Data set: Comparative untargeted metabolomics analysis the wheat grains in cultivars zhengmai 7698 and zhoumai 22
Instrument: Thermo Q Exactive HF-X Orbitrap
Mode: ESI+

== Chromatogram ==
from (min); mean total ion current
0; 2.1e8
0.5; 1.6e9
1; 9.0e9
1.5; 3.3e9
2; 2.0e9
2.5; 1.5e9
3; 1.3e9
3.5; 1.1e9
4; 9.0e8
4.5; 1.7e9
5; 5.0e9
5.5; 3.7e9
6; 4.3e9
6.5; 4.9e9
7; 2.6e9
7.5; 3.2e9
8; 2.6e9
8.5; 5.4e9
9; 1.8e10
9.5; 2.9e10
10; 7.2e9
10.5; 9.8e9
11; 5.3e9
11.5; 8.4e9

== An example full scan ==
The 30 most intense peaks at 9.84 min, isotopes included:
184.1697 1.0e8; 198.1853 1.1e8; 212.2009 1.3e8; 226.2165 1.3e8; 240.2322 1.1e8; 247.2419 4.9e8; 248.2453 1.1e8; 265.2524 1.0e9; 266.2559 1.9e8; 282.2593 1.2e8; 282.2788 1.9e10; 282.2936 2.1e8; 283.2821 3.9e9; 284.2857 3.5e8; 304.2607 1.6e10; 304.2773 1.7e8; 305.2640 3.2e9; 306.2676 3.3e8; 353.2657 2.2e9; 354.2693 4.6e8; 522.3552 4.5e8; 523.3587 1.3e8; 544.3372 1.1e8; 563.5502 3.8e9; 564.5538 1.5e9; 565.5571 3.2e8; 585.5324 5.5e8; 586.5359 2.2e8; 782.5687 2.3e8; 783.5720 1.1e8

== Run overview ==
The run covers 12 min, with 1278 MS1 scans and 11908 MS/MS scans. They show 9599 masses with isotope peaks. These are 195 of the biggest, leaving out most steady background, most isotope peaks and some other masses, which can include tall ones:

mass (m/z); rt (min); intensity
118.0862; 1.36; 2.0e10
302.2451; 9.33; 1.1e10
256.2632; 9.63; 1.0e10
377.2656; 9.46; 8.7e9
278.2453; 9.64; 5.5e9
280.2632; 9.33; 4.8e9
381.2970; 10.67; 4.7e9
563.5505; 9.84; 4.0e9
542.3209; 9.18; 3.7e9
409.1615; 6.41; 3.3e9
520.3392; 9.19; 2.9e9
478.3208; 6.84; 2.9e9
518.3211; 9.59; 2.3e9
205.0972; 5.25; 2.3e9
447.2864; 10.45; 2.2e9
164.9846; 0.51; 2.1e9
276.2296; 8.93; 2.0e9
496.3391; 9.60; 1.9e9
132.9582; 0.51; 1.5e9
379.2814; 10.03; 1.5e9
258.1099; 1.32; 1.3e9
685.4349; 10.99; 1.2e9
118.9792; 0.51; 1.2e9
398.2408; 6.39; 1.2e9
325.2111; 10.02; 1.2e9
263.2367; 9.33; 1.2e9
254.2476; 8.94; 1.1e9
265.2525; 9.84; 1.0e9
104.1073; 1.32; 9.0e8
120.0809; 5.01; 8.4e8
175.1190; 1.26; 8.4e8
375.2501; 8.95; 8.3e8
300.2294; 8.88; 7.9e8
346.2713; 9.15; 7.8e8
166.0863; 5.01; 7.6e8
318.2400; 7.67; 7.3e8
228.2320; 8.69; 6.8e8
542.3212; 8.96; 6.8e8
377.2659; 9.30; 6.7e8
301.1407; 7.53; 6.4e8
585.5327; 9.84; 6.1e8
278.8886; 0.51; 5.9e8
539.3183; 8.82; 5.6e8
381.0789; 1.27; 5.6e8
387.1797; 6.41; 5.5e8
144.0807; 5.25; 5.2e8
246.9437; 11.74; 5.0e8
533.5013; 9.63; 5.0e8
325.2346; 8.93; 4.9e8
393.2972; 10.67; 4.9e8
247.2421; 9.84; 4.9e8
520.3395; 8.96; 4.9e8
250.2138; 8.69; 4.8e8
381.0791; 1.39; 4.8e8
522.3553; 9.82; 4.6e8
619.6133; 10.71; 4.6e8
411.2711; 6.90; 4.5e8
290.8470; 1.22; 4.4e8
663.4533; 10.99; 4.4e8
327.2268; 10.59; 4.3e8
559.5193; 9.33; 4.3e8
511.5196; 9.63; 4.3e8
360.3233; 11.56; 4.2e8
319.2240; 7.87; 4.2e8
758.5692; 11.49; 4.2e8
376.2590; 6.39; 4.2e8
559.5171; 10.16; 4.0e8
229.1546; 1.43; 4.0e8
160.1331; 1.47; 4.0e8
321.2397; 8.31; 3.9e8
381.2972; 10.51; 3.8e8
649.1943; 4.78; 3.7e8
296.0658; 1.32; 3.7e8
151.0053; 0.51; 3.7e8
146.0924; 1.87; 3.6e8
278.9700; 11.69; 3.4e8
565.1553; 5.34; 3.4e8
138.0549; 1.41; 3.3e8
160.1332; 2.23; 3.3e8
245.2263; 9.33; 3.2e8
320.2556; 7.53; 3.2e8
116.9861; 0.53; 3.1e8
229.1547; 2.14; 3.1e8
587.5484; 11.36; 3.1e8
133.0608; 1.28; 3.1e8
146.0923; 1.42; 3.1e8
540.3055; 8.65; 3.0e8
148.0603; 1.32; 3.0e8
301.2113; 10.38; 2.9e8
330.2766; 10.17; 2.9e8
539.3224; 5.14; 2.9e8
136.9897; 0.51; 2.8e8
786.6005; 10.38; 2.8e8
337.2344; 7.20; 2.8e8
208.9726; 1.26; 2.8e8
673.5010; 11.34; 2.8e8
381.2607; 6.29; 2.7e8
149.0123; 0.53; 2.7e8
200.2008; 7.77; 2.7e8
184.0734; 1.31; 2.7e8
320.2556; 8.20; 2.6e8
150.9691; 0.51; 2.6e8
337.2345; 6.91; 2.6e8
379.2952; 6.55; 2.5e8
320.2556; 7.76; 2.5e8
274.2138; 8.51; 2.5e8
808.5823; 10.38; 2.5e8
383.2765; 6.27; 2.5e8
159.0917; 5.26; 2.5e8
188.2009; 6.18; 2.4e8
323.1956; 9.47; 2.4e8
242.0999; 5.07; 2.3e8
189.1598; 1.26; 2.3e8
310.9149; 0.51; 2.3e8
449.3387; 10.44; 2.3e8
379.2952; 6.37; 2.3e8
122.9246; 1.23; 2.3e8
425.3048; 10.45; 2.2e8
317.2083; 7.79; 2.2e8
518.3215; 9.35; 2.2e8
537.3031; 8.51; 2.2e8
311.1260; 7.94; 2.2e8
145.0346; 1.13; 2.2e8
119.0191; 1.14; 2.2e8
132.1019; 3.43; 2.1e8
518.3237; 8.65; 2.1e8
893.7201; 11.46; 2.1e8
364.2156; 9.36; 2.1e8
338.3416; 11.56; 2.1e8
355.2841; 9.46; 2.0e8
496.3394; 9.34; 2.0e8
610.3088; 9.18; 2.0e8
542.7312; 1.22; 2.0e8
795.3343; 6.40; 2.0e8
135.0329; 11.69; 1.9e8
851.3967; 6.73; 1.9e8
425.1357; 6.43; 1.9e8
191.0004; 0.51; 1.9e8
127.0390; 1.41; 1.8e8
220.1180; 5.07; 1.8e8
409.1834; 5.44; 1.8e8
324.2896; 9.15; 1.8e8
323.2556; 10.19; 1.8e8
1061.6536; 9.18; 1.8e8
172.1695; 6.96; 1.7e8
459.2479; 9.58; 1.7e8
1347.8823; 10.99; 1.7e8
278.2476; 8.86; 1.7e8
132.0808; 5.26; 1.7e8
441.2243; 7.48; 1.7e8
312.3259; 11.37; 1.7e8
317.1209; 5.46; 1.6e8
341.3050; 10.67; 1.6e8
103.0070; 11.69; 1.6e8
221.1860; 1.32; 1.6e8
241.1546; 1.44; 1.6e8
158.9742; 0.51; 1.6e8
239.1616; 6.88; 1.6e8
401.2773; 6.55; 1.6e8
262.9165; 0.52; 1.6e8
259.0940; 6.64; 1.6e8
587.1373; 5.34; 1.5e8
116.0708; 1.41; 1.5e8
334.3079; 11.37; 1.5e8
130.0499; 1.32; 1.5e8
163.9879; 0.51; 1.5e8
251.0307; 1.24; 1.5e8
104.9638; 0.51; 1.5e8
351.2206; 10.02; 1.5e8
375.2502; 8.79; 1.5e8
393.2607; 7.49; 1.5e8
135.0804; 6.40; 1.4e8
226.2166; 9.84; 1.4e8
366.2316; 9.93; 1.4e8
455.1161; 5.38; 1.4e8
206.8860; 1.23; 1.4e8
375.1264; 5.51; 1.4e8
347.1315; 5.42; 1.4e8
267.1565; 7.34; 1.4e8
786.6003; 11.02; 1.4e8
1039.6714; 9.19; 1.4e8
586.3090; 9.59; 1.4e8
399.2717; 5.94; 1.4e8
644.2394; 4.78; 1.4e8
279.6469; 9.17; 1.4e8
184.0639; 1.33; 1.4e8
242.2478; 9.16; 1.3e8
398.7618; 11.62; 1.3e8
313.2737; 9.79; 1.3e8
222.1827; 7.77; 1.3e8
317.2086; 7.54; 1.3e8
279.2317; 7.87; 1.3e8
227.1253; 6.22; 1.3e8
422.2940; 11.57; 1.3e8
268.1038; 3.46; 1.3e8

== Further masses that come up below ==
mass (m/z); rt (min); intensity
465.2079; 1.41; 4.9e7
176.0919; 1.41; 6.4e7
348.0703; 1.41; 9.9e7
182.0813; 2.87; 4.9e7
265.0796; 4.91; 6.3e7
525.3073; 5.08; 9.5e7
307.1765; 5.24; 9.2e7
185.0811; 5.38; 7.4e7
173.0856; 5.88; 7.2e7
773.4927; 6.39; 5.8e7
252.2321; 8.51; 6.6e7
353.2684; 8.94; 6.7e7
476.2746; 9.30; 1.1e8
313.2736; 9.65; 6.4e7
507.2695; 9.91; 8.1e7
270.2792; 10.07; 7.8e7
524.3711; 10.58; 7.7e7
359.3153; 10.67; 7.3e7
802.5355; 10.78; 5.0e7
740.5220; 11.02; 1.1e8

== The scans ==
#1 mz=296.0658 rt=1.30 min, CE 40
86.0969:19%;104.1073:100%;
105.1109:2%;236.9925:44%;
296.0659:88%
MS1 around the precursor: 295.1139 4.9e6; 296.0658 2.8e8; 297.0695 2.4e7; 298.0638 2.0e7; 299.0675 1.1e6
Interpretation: C8H20NO6P, seen as [M+K]+; assigned to Glycero-3-phosphocholine, C[N+](C)(C)CCOP(=O)([O-])OCC(O)CO. (p = 0.95).
Annotated peaks:
- 296.0659 C8H20KNO6P+ precursor
- 236.9925 C5H11KO6P+ (*CCOP(=O)([O-])OCC(O)CO)
- 104.1073 C5H14NO+ choline
- 86.0969 C5H12N+
Structure candidates for C8H20NO6P [M+K]+, most likely first:
- Glycero-3-phosphocholine, C[N+](C)(C)CCOP(=O)([O-])OCC(O)CO, p=0.95
- not listed, p=0.05

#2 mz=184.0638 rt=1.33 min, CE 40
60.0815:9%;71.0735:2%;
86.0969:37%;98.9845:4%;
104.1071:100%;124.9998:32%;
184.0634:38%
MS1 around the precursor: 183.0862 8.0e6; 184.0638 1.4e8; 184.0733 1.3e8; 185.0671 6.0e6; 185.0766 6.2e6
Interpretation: Likely choline sulfate, C[N+](C)(C)CCOS(=O)(=O)[O-] (C5H13NO4S, [M+H]+). (p = 0.74).
Annotated peaks:
- 184.0634 C5H14NO4S+ precursor
- 104.1071 C5H14NO+ choline
- 86.0969 C5H12N+
- 60.0815 C3H10N+ protonated trimethylamine
Structure candidates for C5H13NO4S [M+H]+, most likely first:
- choline sulfate, C[N+](C)(C)CCOS(=O)(=O)[O-], p=0.74
- not listed, p=0.26

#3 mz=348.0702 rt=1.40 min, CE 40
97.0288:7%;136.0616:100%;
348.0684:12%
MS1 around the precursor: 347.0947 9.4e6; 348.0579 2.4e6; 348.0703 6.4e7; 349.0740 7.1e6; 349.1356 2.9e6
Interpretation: Likely adenosine 5'-monophosphate, Nc1ncnc2c1ncn2C1OC(COP(=O)(O)O)C(O)C1O (C10H14N5O7P, [M+H]+). (p = 0.79).
Annotated peaks:
- 348.0684 C10H15N5O7P+ precursor
- 97.0288 C5H5O2+
Structure candidates for C10H14N5O7P [M+H]+, most likely first:
- adenosine 5'-monophosphate, Nc1ncnc2c1ncn2C1OC(COP(=O)(O)O)C(O)C1O, p=0.79
- 2'-Adenylic acid, Nc1ncnc2c1ncn2C1OC(CO)C(O)C1OP(=O)(O)O, p=0.05
- 3'-AMP, Nc1ncnc2c1ncn2C1OC(CO)C(OP(=O)(O)O)C1O, p=0.04
- 7-(5-O-phosphono-ribofuranosyl)-7H-purin-2-amine, N=c1nc2ncn(C3OC(COP(=O)(O)O)C(O)C3O)c2c[nH]1, p=0.03
- not listed, p=0.09

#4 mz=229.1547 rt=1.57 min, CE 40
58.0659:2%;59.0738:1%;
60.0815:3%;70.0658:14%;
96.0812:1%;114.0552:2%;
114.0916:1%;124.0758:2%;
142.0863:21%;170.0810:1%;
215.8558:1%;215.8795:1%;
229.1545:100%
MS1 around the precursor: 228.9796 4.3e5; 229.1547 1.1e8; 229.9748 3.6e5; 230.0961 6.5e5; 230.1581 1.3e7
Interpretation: Likely Tmap, CC(C(=O)N1CCCC1C(=O)[O-])[N+](C)(C)C (C11H21N2O3, [M]+). (p = 0.70).
Annotated peaks:
- 229.1545 C11H21N2O3+ precursor
- 170.0810 C8H12NO3+
- 142.0863 C7H12NO2+
- 124.0758 C7H10NO+
- 114.0916 C6H12NO+
- 114.0552 C5H8NO2+
- 70.0658 C4H8N+ pyrrolinium (proline/pyrrolidine immonium)
- 60.0815 C3H10N+ protonated trimethylamine
- 58.0659 C3H8N+
Structure candidates for C11H20N2O3 [M]+, most likely first:
- Tmap, CC(C(=O)N1CCCC1C(=O)[O-])[N+](C)(C)C, p=0.70
- not listed, p=0.30

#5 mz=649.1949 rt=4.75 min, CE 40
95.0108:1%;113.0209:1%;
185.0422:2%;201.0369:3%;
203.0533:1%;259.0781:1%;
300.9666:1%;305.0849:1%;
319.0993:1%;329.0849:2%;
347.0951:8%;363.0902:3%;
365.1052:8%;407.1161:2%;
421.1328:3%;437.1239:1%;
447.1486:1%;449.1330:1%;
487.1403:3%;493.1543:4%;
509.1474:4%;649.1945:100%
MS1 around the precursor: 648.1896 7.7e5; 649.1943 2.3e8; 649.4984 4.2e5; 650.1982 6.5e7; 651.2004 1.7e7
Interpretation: [M+Na]+ of C25H38O18; a weak lead is COc1cc(OC2OC(COC3OC(COC4OC(CO)C(O)C(O)C4O)C(O)C(O)C3O)C(O)C(O)C2O)ccc1O or something close to it. (p = 0.52).
Annotated peaks:
- 649.1945 C25H38NaO18+ precursor
- 509.1474 C18H30NaO15+
- 493.1543 C18H30NaO14+
- 447.1486 C17H28NaO12+
- 421.1328 C15H26NaO12+
- 407.1161 C14H24NaO12+
- 363.0902 C12H20NaO11+
- 347.0951 C12H20NaO10+
- 329.0849 C12H18NaO9+
- 305.0849 C10H18NaO9+
- 203.0533 C6H12NaO6+
- 201.0369 C6H10NaO6+
- 185.0422 C6H10NaO5+
- 113.0209 C3H6NaO3+
- 95.0108 C3H4NaO2+

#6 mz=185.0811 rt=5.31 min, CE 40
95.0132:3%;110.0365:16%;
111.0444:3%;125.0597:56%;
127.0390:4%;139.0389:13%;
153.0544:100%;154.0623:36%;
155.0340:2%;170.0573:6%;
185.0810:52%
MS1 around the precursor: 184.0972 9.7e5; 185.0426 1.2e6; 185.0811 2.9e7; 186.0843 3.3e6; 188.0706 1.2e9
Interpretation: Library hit: 3,4,5-Trimethoxyphenol; C9H12O4; [M+H]+; COc1cc(O)cc(OC)c1OC.
Annotated peaks:
- 185.0810 C9H13O4+ precursor
- 155.0340 C7H7O4+
- 154.0623 C8H10O3+•
- 153.0544 C8H9O3+
- 139.0389 C7H7O3+
- 127.0390 C6H7O3+
- 125.0597 C7H9O2+
- 111.0444 C6H7O2+
- 110.0365 C6H6O2+•

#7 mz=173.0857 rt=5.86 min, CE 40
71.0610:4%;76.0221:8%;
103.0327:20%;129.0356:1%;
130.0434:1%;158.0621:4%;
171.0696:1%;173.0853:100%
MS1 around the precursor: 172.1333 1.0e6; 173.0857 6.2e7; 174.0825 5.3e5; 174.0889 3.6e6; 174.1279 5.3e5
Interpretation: Likely 3-N,3-N,5-N,5-N-tetramethyl-1,2,4-thiadiazole-3,5-diamine, CN(C)c1nsc(N(C)C)n1 (C6H12N4S, [M+H]+). (p = 0.75).
Annotated peaks:
- 173.0853 C6H13N4S+ precursor
- 103.0327 C3H7N2S+
- 76.0221 C2H6NS+
- 71.0610 C3H7N2+
Structure candidates for C6H12N4S [M+H]+, most likely first:
- 3-N,3-N,5-N,5-N-tetramethyl-1,2,4-thiadiazole-3,5-diamine, CN(C)c1nsc(N(C)C)n1, p=0.75
- not listed, p=0.25

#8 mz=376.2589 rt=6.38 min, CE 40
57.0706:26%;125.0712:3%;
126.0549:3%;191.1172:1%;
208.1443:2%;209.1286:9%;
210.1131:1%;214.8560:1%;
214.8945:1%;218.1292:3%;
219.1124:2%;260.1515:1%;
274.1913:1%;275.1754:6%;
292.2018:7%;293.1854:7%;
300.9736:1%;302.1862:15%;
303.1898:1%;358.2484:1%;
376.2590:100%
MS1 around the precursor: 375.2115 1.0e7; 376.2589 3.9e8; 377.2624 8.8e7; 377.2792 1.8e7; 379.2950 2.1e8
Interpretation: Likely CC(C)(C)C(=O)Nc1cc(NC(=O)C(C)(C)C)cc(NC(=O)C(C)(C)C)c1 (C21H33N3O3, [M+H]+). (p = 0.75). Class: Benzene and substituted derivatives.
Annotated peaks:
- 376.2590 C21H34N3O3+ precursor
- 302.1862 C17H24N3O2+
- 292.2018 C16H26N3O2+ (*Nc1cc(NC(=O)C(C)(C)C)cc(NC(=O)C(C)(C)C)c1)
- 275.1754 C16H23N2O2+ (*c1cc(NC(=O)C(C)(C)C)cc(NC(=O)C(C)(C)C)c1)
- 218.1292 C12H16N3O+
- 209.1286 C11H17N2O2+
- 208.1443 C11H18N3O+
- 126.0549 C6H8NO2+
- 125.0712 C6H9N2O+
- 57.0706 C4H9+ (*C(C)(C)C)
Structure candidates for C21H33N3O3 [M+H]+, most likely first:
- CC(C)(C)C(=O)Nc1cc(NC(=O)C(C)(C)C)cc(NC(=O)C(C)(C)C)c1, p=0.75
- not listed, p=0.25

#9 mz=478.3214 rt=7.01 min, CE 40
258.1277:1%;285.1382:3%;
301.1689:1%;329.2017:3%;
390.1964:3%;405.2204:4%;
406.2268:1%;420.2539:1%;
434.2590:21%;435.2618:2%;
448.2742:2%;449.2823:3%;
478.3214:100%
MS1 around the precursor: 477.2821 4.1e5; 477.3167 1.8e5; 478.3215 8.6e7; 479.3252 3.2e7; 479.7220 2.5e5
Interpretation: Tentatively CCN=C1C=CC(=C(c2ccc(N(CC)CC)cc2)c2ccc(N(CC)CC)cc2)c2ccccc21 (C33H39N3, [M+H]+). (p = 0.53). Class: Benzene and substituted derivatives.
Annotated peaks:
- 478.3214 C33H40N3+ precursor
- 449.2823 C31H35N3+•
- 434.2590 C30H32N3+
- 329.2017 C23H25N2+
Structure candidates, most likely first:
- CCN=C1C=CC(=C(c2ccc(N(CC)CC)cc2)c2ccc(N(CC)CC)cc2)c2ccccc21 as [M+H]+, p=0.53
- cascade blue, CCNc1cc(C(=C2C=CC(=[N+](CC)CC)C=C2)c2ccc(N(CC)CC)cc2)cc2ccccc12 as [M]+, p=0.08
- CCN=C1C=C(c2ccc(N(CC)CC)cc2)C(=Cc2ccc(N(CC)CC)cc2)c2ccccc21 as [M+H]+, p=0.06
- not listed, p=0.33

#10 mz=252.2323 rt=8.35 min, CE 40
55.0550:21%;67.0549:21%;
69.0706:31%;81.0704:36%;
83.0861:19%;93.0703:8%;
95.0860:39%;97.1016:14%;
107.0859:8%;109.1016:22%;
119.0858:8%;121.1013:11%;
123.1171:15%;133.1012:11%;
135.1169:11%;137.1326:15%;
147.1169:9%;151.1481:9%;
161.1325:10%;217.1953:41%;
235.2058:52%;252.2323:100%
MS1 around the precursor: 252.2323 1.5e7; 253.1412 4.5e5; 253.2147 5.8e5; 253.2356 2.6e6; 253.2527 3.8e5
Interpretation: A weak lead: FA 16:2 amide, C16H29NO, [M+H]+. (p = 0.54).
Annotated peaks:
- 252.2323 C16H30NO+ precursor
- 235.2058 C16H27O+
- 217.1953 C16H25+
- 151.1481 C11H19+
- 137.1326 C10H17+
- 135.1169 C10H15+
- 133.1012 C10H13+
- 123.1171 C9H15+
- 121.1013 C9H13+
- 119.0858 C9H11+
- 109.1016 C8H13+
- 107.0859 C8H11+
- 97.1016 C7H13+
- 95.0860 C7H11+
- 93.0703 C7H9+
- 83.0861 C6H11+
- 81.0704 C6H9+
- 69.0706 C5H9+
- 67.0549 C5H7+
- 55.0550 C4H7+

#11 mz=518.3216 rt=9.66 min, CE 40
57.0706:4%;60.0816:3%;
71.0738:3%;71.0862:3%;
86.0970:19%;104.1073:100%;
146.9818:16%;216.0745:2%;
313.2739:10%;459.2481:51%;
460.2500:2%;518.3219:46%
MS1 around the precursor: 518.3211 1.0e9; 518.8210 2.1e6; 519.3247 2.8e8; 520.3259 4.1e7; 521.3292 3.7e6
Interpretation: Lipid LPC 16:0 (C24H50NO7P, [M+Na]+), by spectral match.
Annotated peaks:
- 518.3219 C24H50NNaO7P+ precursor
- 459.2481 C21H41NaO7P+
- 313.2739 C19H37O3+
- 146.9818 C2H5NaO4P+
- 104.1073 C5H14NO+
- 86.0970 C5H12N+
- 71.0862 C5H11+
- 60.0816 C3H10N+
- 57.0706 C4H9+

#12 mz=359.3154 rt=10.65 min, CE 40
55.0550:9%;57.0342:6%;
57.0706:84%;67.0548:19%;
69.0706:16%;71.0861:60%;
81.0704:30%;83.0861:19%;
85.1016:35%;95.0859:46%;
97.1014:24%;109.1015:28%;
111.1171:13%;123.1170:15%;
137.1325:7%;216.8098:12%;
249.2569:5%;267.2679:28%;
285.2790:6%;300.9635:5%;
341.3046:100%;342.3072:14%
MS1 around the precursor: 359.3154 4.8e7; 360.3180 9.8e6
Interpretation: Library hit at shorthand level: MG 18:0 | C21H42O4 | [M+H]+. The spectrum gives chain length, not branching or attachment site.
Annotated peaks:
- 285.2790 C18H37O2+
- 137.1325 C10H17+
- 123.1170 C9H15+
- 111.1171 C8H15+
- 109.1015 C8H13+
- 97.1014 C7H13+
- 95.0859 C7H11+
- 85.1016 C6H13+
- 83.0861 C6H11+
- 81.0704 C6H9+
- 71.0861 C5H11+
- 69.0706 C5H9+
- 67.0548 C5H7+
- 57.0706 C4H9+
- 57.0342 C3H5O+
- 55.0550 C4H7+

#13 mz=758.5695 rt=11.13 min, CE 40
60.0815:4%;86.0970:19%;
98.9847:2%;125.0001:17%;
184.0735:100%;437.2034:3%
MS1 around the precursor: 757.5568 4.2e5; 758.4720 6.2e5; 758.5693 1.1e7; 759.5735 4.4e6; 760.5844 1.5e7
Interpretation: PC 34:2, C42H80NO8P, [M+H]+; phosphatidylcholine by its class-specific fragments. Sum composition; the individual chains are not resolved.
Annotated peaks:
- 184.0735 C5H15NO4P+
- 125.0001 C2H6O4P+
- 86.0970 C5H12N+

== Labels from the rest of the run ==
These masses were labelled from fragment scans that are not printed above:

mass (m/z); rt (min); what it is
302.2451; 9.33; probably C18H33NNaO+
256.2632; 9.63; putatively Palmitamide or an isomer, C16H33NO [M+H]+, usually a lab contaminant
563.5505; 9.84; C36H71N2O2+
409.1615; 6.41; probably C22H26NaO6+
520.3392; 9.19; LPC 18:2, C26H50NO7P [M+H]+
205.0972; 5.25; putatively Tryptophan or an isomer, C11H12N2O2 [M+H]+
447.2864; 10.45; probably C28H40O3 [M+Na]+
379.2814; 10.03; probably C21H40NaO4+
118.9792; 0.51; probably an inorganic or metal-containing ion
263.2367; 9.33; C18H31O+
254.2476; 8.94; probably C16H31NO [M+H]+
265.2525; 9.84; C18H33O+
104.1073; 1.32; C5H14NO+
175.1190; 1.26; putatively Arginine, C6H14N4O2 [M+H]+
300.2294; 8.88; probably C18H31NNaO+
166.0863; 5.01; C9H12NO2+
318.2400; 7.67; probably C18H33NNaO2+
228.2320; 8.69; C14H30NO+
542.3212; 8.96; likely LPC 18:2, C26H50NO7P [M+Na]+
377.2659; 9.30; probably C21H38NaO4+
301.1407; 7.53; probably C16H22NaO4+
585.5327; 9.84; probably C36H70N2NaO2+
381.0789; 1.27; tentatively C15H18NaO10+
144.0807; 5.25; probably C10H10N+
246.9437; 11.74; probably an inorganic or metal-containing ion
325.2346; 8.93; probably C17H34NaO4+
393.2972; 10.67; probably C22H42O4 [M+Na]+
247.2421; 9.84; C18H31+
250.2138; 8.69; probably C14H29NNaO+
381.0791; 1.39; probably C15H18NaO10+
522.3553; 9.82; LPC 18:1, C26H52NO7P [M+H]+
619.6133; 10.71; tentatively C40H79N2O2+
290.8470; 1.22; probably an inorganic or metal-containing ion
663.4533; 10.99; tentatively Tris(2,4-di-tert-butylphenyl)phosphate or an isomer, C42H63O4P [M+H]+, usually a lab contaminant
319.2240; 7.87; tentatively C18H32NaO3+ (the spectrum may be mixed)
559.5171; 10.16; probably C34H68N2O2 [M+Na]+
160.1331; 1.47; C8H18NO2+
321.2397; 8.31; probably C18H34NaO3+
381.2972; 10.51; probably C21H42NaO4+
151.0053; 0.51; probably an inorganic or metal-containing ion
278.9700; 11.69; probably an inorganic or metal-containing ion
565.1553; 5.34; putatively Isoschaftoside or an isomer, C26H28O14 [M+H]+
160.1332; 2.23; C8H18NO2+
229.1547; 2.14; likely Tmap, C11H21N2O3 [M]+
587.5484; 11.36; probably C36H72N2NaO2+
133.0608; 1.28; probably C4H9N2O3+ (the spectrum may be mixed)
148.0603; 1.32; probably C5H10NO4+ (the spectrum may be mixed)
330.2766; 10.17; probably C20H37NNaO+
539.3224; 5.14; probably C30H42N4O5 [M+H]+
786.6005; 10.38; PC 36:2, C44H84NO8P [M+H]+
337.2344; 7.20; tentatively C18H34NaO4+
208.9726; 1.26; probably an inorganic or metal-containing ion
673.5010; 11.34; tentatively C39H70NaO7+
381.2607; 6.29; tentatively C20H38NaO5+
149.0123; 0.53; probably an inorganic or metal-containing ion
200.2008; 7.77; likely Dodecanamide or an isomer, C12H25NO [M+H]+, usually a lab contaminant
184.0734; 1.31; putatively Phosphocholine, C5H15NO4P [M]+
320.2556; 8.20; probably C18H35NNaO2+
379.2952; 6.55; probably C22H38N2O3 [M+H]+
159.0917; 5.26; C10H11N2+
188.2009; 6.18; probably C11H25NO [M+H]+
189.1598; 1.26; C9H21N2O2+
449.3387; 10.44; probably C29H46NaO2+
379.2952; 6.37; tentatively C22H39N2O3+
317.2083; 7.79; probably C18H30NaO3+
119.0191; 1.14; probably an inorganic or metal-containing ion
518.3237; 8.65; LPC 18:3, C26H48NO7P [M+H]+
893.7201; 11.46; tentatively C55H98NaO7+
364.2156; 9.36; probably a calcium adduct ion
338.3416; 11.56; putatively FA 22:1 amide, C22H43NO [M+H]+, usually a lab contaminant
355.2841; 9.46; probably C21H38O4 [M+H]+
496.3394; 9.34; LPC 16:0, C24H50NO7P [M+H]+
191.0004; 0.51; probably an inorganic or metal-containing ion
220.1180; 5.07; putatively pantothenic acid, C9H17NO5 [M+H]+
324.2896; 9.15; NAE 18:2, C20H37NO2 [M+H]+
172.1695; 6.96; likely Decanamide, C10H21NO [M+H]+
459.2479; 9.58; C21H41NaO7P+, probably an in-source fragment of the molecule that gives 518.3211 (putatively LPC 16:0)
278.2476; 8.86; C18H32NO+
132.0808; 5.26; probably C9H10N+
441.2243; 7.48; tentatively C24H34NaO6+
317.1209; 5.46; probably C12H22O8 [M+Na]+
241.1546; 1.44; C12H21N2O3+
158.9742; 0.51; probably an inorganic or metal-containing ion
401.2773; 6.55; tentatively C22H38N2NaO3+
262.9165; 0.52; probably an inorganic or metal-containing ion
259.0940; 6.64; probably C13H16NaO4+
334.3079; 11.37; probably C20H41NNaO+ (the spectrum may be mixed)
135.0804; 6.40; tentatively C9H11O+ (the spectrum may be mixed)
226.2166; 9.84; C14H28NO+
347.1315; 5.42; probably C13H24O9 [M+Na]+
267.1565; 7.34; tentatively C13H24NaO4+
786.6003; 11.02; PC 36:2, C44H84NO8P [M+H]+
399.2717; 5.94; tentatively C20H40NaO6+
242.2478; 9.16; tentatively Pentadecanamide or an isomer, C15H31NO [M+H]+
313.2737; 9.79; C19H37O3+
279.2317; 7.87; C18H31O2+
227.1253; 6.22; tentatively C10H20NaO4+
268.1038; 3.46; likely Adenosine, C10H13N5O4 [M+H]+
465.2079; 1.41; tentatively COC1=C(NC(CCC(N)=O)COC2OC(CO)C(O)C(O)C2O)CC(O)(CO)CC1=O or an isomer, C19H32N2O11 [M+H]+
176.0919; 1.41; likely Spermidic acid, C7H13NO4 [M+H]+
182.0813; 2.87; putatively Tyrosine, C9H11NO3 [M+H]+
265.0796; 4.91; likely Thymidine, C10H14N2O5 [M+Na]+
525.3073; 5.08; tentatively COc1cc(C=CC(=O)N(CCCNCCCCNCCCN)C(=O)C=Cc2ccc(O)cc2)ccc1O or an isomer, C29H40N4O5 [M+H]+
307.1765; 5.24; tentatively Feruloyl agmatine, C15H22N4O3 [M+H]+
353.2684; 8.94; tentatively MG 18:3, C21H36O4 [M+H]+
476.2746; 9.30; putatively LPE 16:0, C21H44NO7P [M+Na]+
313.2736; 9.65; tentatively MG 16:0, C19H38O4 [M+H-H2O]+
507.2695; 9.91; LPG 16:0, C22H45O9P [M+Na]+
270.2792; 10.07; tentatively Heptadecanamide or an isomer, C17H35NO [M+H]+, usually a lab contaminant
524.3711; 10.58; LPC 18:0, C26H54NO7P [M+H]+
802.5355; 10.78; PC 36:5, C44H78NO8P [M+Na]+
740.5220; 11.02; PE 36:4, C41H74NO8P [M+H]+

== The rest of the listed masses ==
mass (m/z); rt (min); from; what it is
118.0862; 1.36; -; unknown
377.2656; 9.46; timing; probably [M+Na]+ of the molecule that gives 355.2841 (C21H38O4)
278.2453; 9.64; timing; probably [M+Na]+ of the molecule that gives 256.2632 (putatively Palmitamide or an isomer), usually a lab contaminant
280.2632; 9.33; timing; probably [M+H]+ of the molecule that gives 302.2451 (C18H33NO)
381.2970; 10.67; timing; probably [M+Na]+ of the molecule that gives 359.3153 (putatively MG 18:0)
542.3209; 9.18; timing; probably [M+Na]+ of the molecule that gives 520.3392 (LPC 18:2)
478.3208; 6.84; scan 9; tentatively CCN=C1C=CC(=C(c2ccc(N(CC)CC)cc2)c2ccc(N(CC)CC)cc2)c2ccccc21, C33H39N3 [M+H]+, usually a lab contaminant
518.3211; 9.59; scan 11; putatively LPC 16:0, C24H50NO7P [M+Na]+
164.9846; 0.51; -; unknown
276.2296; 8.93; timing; probably [M+Na]+ of the molecule that gives 254.2476 (C16H31NO)
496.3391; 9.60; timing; probably [M+H]+ of the molecule that gives 518.3211 (putatively LPC 16:0)
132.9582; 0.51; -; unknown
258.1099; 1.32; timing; probably [M+H]+ of the molecule that gives 296.0658 (Glycero-3-phosphocholine)
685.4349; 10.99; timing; probably [M+Na]+ of the molecule that gives 663.4533 (tentatively Tris(2,4-di-tert-butylphenyl)phosphate or an isomer), usually a lab contaminant
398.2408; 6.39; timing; probably [M+Na]+ of the molecule that gives 376.2590 (C21H33N3O3), usually a lab contaminant
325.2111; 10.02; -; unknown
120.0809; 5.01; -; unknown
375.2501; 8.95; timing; probably [M+Na]+ of the molecule that gives 353.2684 (tentatively MG 18:3)
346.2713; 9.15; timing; probably [M+Na]+ of the molecule that gives 324.2896 (NAE 18:2)
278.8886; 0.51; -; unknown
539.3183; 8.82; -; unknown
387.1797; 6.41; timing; probably [M+H]+ of the molecule that gives 409.1615 (C22H26O6)
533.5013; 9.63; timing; probably [2M+Na]+ of the molecule that gives 256.2632 (putatively Palmitamide or an isomer), usually a lab contaminant
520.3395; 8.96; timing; probably [M+H]+ of the molecule that gives 542.3212 (likely LPC 18:2)
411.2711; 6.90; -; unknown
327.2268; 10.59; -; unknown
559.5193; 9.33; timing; probably [2M+H]+ of the molecule that gives 302.2451 (C18H33NO)
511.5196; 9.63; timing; probably [2M+H]+ of the molecule that gives 256.2632 (putatively Palmitamide or an isomer), usually a lab contaminant
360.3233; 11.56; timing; probably [M+Na]+ of the molecule that gives 338.3416 (putatively FA 22:1 amide), usually a lab contaminant
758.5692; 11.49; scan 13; PC 34:2, C42H80NO8P [M+H]+
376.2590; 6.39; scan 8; likely CC(C)(C)C(=O)Nc1cc(NC(=O)C(C)(C)C)cc(NC(=O)C(C)(C)C)c1, C21H33N3O3 [M+H]+, usually a lab contaminant
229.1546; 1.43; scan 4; likely Tmap, C11H21N2O3 [M]+
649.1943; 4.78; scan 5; tentatively COc1cc(OC2OC(COC3OC(COC4OC(CO)C(O)C(O)C4O)C(O)C(O)C3O)C(O)C(O)C2O)ccc1O or an isomer, C25H38O18 [M+Na]+
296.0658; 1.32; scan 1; Glycero-3-phosphocholine, C8H20NO6P [M+K]+
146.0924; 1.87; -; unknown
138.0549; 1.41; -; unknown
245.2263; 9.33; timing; probably [M+H-H2O]+ of the molecule that gives 263.2367 (C18H30O)
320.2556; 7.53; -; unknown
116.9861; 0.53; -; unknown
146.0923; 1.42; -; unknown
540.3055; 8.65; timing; probably [M+Na]+ of the molecule that gives 518.3237 (LPC 18:3)
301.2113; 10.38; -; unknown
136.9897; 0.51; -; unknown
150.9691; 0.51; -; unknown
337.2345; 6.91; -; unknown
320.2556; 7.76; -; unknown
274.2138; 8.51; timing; probably [M+Na]+ of the molecule that gives 252.2321 (tentatively FA 16:2 amide)
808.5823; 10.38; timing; probably [M+Na]+ of the molecule that gives 786.6005 (PC 36:2)
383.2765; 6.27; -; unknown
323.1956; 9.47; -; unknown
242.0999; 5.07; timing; probably [M+Na]+ of the molecule that gives 220.1180 (putatively pantothenic acid)
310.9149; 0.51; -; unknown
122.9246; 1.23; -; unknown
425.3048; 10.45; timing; probably [M+H]+ of the molecule that gives 447.2864 (C28H40O3)
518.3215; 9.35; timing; probably [M+Na]+ of the molecule that gives 496.3394 (LPC 16:0)
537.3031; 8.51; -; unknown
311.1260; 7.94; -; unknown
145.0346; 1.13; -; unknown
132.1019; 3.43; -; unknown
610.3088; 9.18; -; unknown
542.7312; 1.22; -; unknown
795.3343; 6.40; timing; probably [2M+Na]+ of the molecule that gives 409.1615 (C22H26O6)
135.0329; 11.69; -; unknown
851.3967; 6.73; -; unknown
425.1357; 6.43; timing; probably [M+K]+ of the molecule that gives 409.1615 (C22H26O6)
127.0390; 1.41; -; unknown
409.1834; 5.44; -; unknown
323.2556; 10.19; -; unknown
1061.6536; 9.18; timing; probably [2M+Na]+ of the molecule that gives 520.3392 (LPC 18:2)
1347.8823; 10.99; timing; probably [2M+Na]+ of the molecule that gives 663.4533 (tentatively Tris(2,4-di-tert-butylphenyl)phosphate or an isomer), usually a lab contaminant
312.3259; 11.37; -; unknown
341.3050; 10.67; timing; probably [M+H-H2O]+ of the molecule that gives 359.3153 (putatively MG 18:0)
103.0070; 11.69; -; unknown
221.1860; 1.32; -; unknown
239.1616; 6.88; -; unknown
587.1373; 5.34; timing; probably [M+Na]+ of the molecule that gives 565.1553 (putatively Isoschaftoside or an isomer)
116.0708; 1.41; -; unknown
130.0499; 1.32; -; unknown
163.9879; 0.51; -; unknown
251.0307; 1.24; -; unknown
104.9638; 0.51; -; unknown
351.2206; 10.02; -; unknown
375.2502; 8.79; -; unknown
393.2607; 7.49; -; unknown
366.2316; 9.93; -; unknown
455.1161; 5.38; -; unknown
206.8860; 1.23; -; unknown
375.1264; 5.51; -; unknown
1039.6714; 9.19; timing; probably [2M+H]+ of the molecule that gives 520.3392 (LPC 18:2)
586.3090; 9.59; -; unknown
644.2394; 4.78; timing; probably [M+NH4]+ of the molecule that gives 649.1943 (C25H38O18)
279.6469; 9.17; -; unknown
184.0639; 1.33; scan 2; likely choline sulfate, C5H13NO4S [M+H]+
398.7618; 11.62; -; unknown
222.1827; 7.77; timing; probably [M+Na]+ of the molecule that gives 200.2008 (likely Dodecanamide or an isomer), usually a lab contaminant
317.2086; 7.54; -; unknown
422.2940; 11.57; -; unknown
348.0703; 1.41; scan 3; likely adenosine 5'-monophosphate, C10H14N5O7P [M+H]+
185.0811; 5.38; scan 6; putatively 3,4,5-Trimethoxyphenol, C9H12O4 [M+H]+
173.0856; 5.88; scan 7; likely 3-N,3-N,5-N,5-N-tetramethyl-1,2,4-thiadiazole-3,5-diamine, C6H12N4S [M+H]+
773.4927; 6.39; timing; probably [2M+Na]+ of the molecule that gives 376.2590 (C21H33N3O3), usually a lab contaminant
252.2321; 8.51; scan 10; tentatively FA 16:2 amide, C16H29NO [M+H]+
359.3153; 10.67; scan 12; putatively MG 18:0, C21H42O4 [M+H]+

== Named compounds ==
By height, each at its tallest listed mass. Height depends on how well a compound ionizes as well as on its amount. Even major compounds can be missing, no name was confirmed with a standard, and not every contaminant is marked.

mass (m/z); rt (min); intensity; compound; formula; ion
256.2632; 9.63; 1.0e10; putatively Palmitamide or an isomer, usually a lab contaminant; C16H33NO; [M+H]+
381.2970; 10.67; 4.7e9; putatively MG 18:0; C21H42O4; probably [M+Na]+
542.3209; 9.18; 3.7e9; LPC 18:2; C26H50NO7P; probably [M+Na]+
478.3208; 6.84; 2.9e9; tentatively CCN=C1C=CC(=C(c2ccc(N(CC)CC)cc2)c2ccc(N(CC)CC)cc2)c2ccccc21, usually a lab contaminant; C33H39N3; [M+H]+
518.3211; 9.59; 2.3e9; putatively LPC 16:0; C24H50NO7P; [M+Na]+
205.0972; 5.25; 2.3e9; putatively Tryptophan or an isomer; C11H12N2O2; [M+H]+
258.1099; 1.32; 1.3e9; Glycero-3-phosphocholine; C8H20NO6P; probably [M+H]+
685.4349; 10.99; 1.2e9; tentatively Tris(2,4-di-tert-butylphenyl)phosphate or an isomer, usually a lab contaminant; C42H63O4P; probably [M+Na]+
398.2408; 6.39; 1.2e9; likely CC(C)(C)C(=O)Nc1cc(NC(=O)C(C)(C)C)cc(NC(=O)C(C)(C)C)c1, usually a lab contaminant; C21H33N3O3; probably [M+Na]+
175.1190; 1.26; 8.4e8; putatively Arginine; C6H14N4O2; [M+H]+
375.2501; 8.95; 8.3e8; tentatively MG 18:3; C21H36O4; probably [M+Na]+
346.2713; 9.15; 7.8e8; NAE 18:2; C20H37NO2; probably [M+Na]+
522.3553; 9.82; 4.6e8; LPC 18:1; C26H52NO7P; [M+H]+
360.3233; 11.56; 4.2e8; putatively FA 22:1 amide, usually a lab contaminant; C22H43NO; probably [M+Na]+
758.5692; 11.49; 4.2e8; PC 34:2; C42H80NO8P; [M+H]+
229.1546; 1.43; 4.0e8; likely Tmap; C11H21N2O3; [M]+
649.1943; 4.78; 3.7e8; tentatively COc1cc(OC2OC(COC3OC(COC4OC(CO)C(O)C(O)C4O)C(O)C(O)C3O)C(O)C(O)C2O)ccc1O or an isomer; C25H38O18; [M+Na]+
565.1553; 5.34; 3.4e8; putatively Isoschaftoside or an isomer; C26H28O14; [M+H]+
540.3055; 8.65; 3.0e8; LPC 18:3; C26H48NO7P; probably [M+Na]+
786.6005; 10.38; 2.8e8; PC 36:2; C44H84NO8P; [M+H]+
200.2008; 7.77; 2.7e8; likely Dodecanamide or an isomer, usually a lab contaminant; C12H25NO; [M+H]+
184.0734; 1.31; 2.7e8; putatively Phosphocholine; C5H15NO4P; [M]+
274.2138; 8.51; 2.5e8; tentatively FA 16:2 amide; C16H29NO; probably [M+Na]+
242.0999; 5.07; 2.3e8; putatively pantothenic acid; C9H17NO5; probably [M+Na]+
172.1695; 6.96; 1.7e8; likely Decanamide; C10H21NO; [M+H]+
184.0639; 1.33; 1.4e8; likely choline sulfate; C5H13NO4S; [M+H]+
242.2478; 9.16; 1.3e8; tentatively Pentadecanamide or an isomer; C15H31NO; [M+H]+
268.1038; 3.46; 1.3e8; likely Adenosine; C10H13N5O4; [M+H]+
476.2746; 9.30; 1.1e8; putatively LPE 16:0; C21H44NO7P; [M+Na]+
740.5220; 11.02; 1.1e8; PE 36:4; C41H74NO8P; [M+H]+
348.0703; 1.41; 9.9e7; likely adenosine 5'-monophosphate; C10H14N5O7P; [M+H]+
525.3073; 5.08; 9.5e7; tentatively COc1cc(C=CC(=O)N(CCCNCCCCNCCCN)C(=O)C=Cc2ccc(O)cc2)ccc1O or an isomer; C29H40N4O5; [M+H]+
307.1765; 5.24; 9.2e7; tentatively Feruloyl agmatine; C15H22N4O3; [M+H]+
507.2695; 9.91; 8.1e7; LPG 16:0; C22H45O9P; [M+Na]+
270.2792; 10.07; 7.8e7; tentatively Heptadecanamide or an isomer, usually a lab contaminant; C17H35NO; [M+H]+
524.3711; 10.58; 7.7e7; LPC 18:0; C26H54NO7P; [M+H]+
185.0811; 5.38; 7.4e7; putatively 3,4,5-Trimethoxyphenol; C9H12O4; [M+H]+
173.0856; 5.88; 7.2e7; likely 3-N,3-N,5-N,5-N-tetramethyl-1,2,4-thiadiazole-3,5-diamine; C6H12N4S; [M+H]+
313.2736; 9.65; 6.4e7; tentatively MG 16:0; C19H38O4; [M+H-H2O]+
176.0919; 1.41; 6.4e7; likely Spermidic acid; C7H13NO4; [M+H]+
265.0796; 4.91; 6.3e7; likely Thymidine; C10H14N2O5; [M+Na]+
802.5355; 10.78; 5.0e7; PC 36:5; C44H78NO8P; [M+Na]+
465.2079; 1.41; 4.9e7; tentatively COC1=C(NC(CCC(N)=O)COC2OC(CO)C(O)C(O)C2O)CC(O)(CO)CC1=O or an isomer; C19H32N2O11; [M+H]+
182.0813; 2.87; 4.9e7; putatively Tyrosine; C9H11NO3; [M+H]+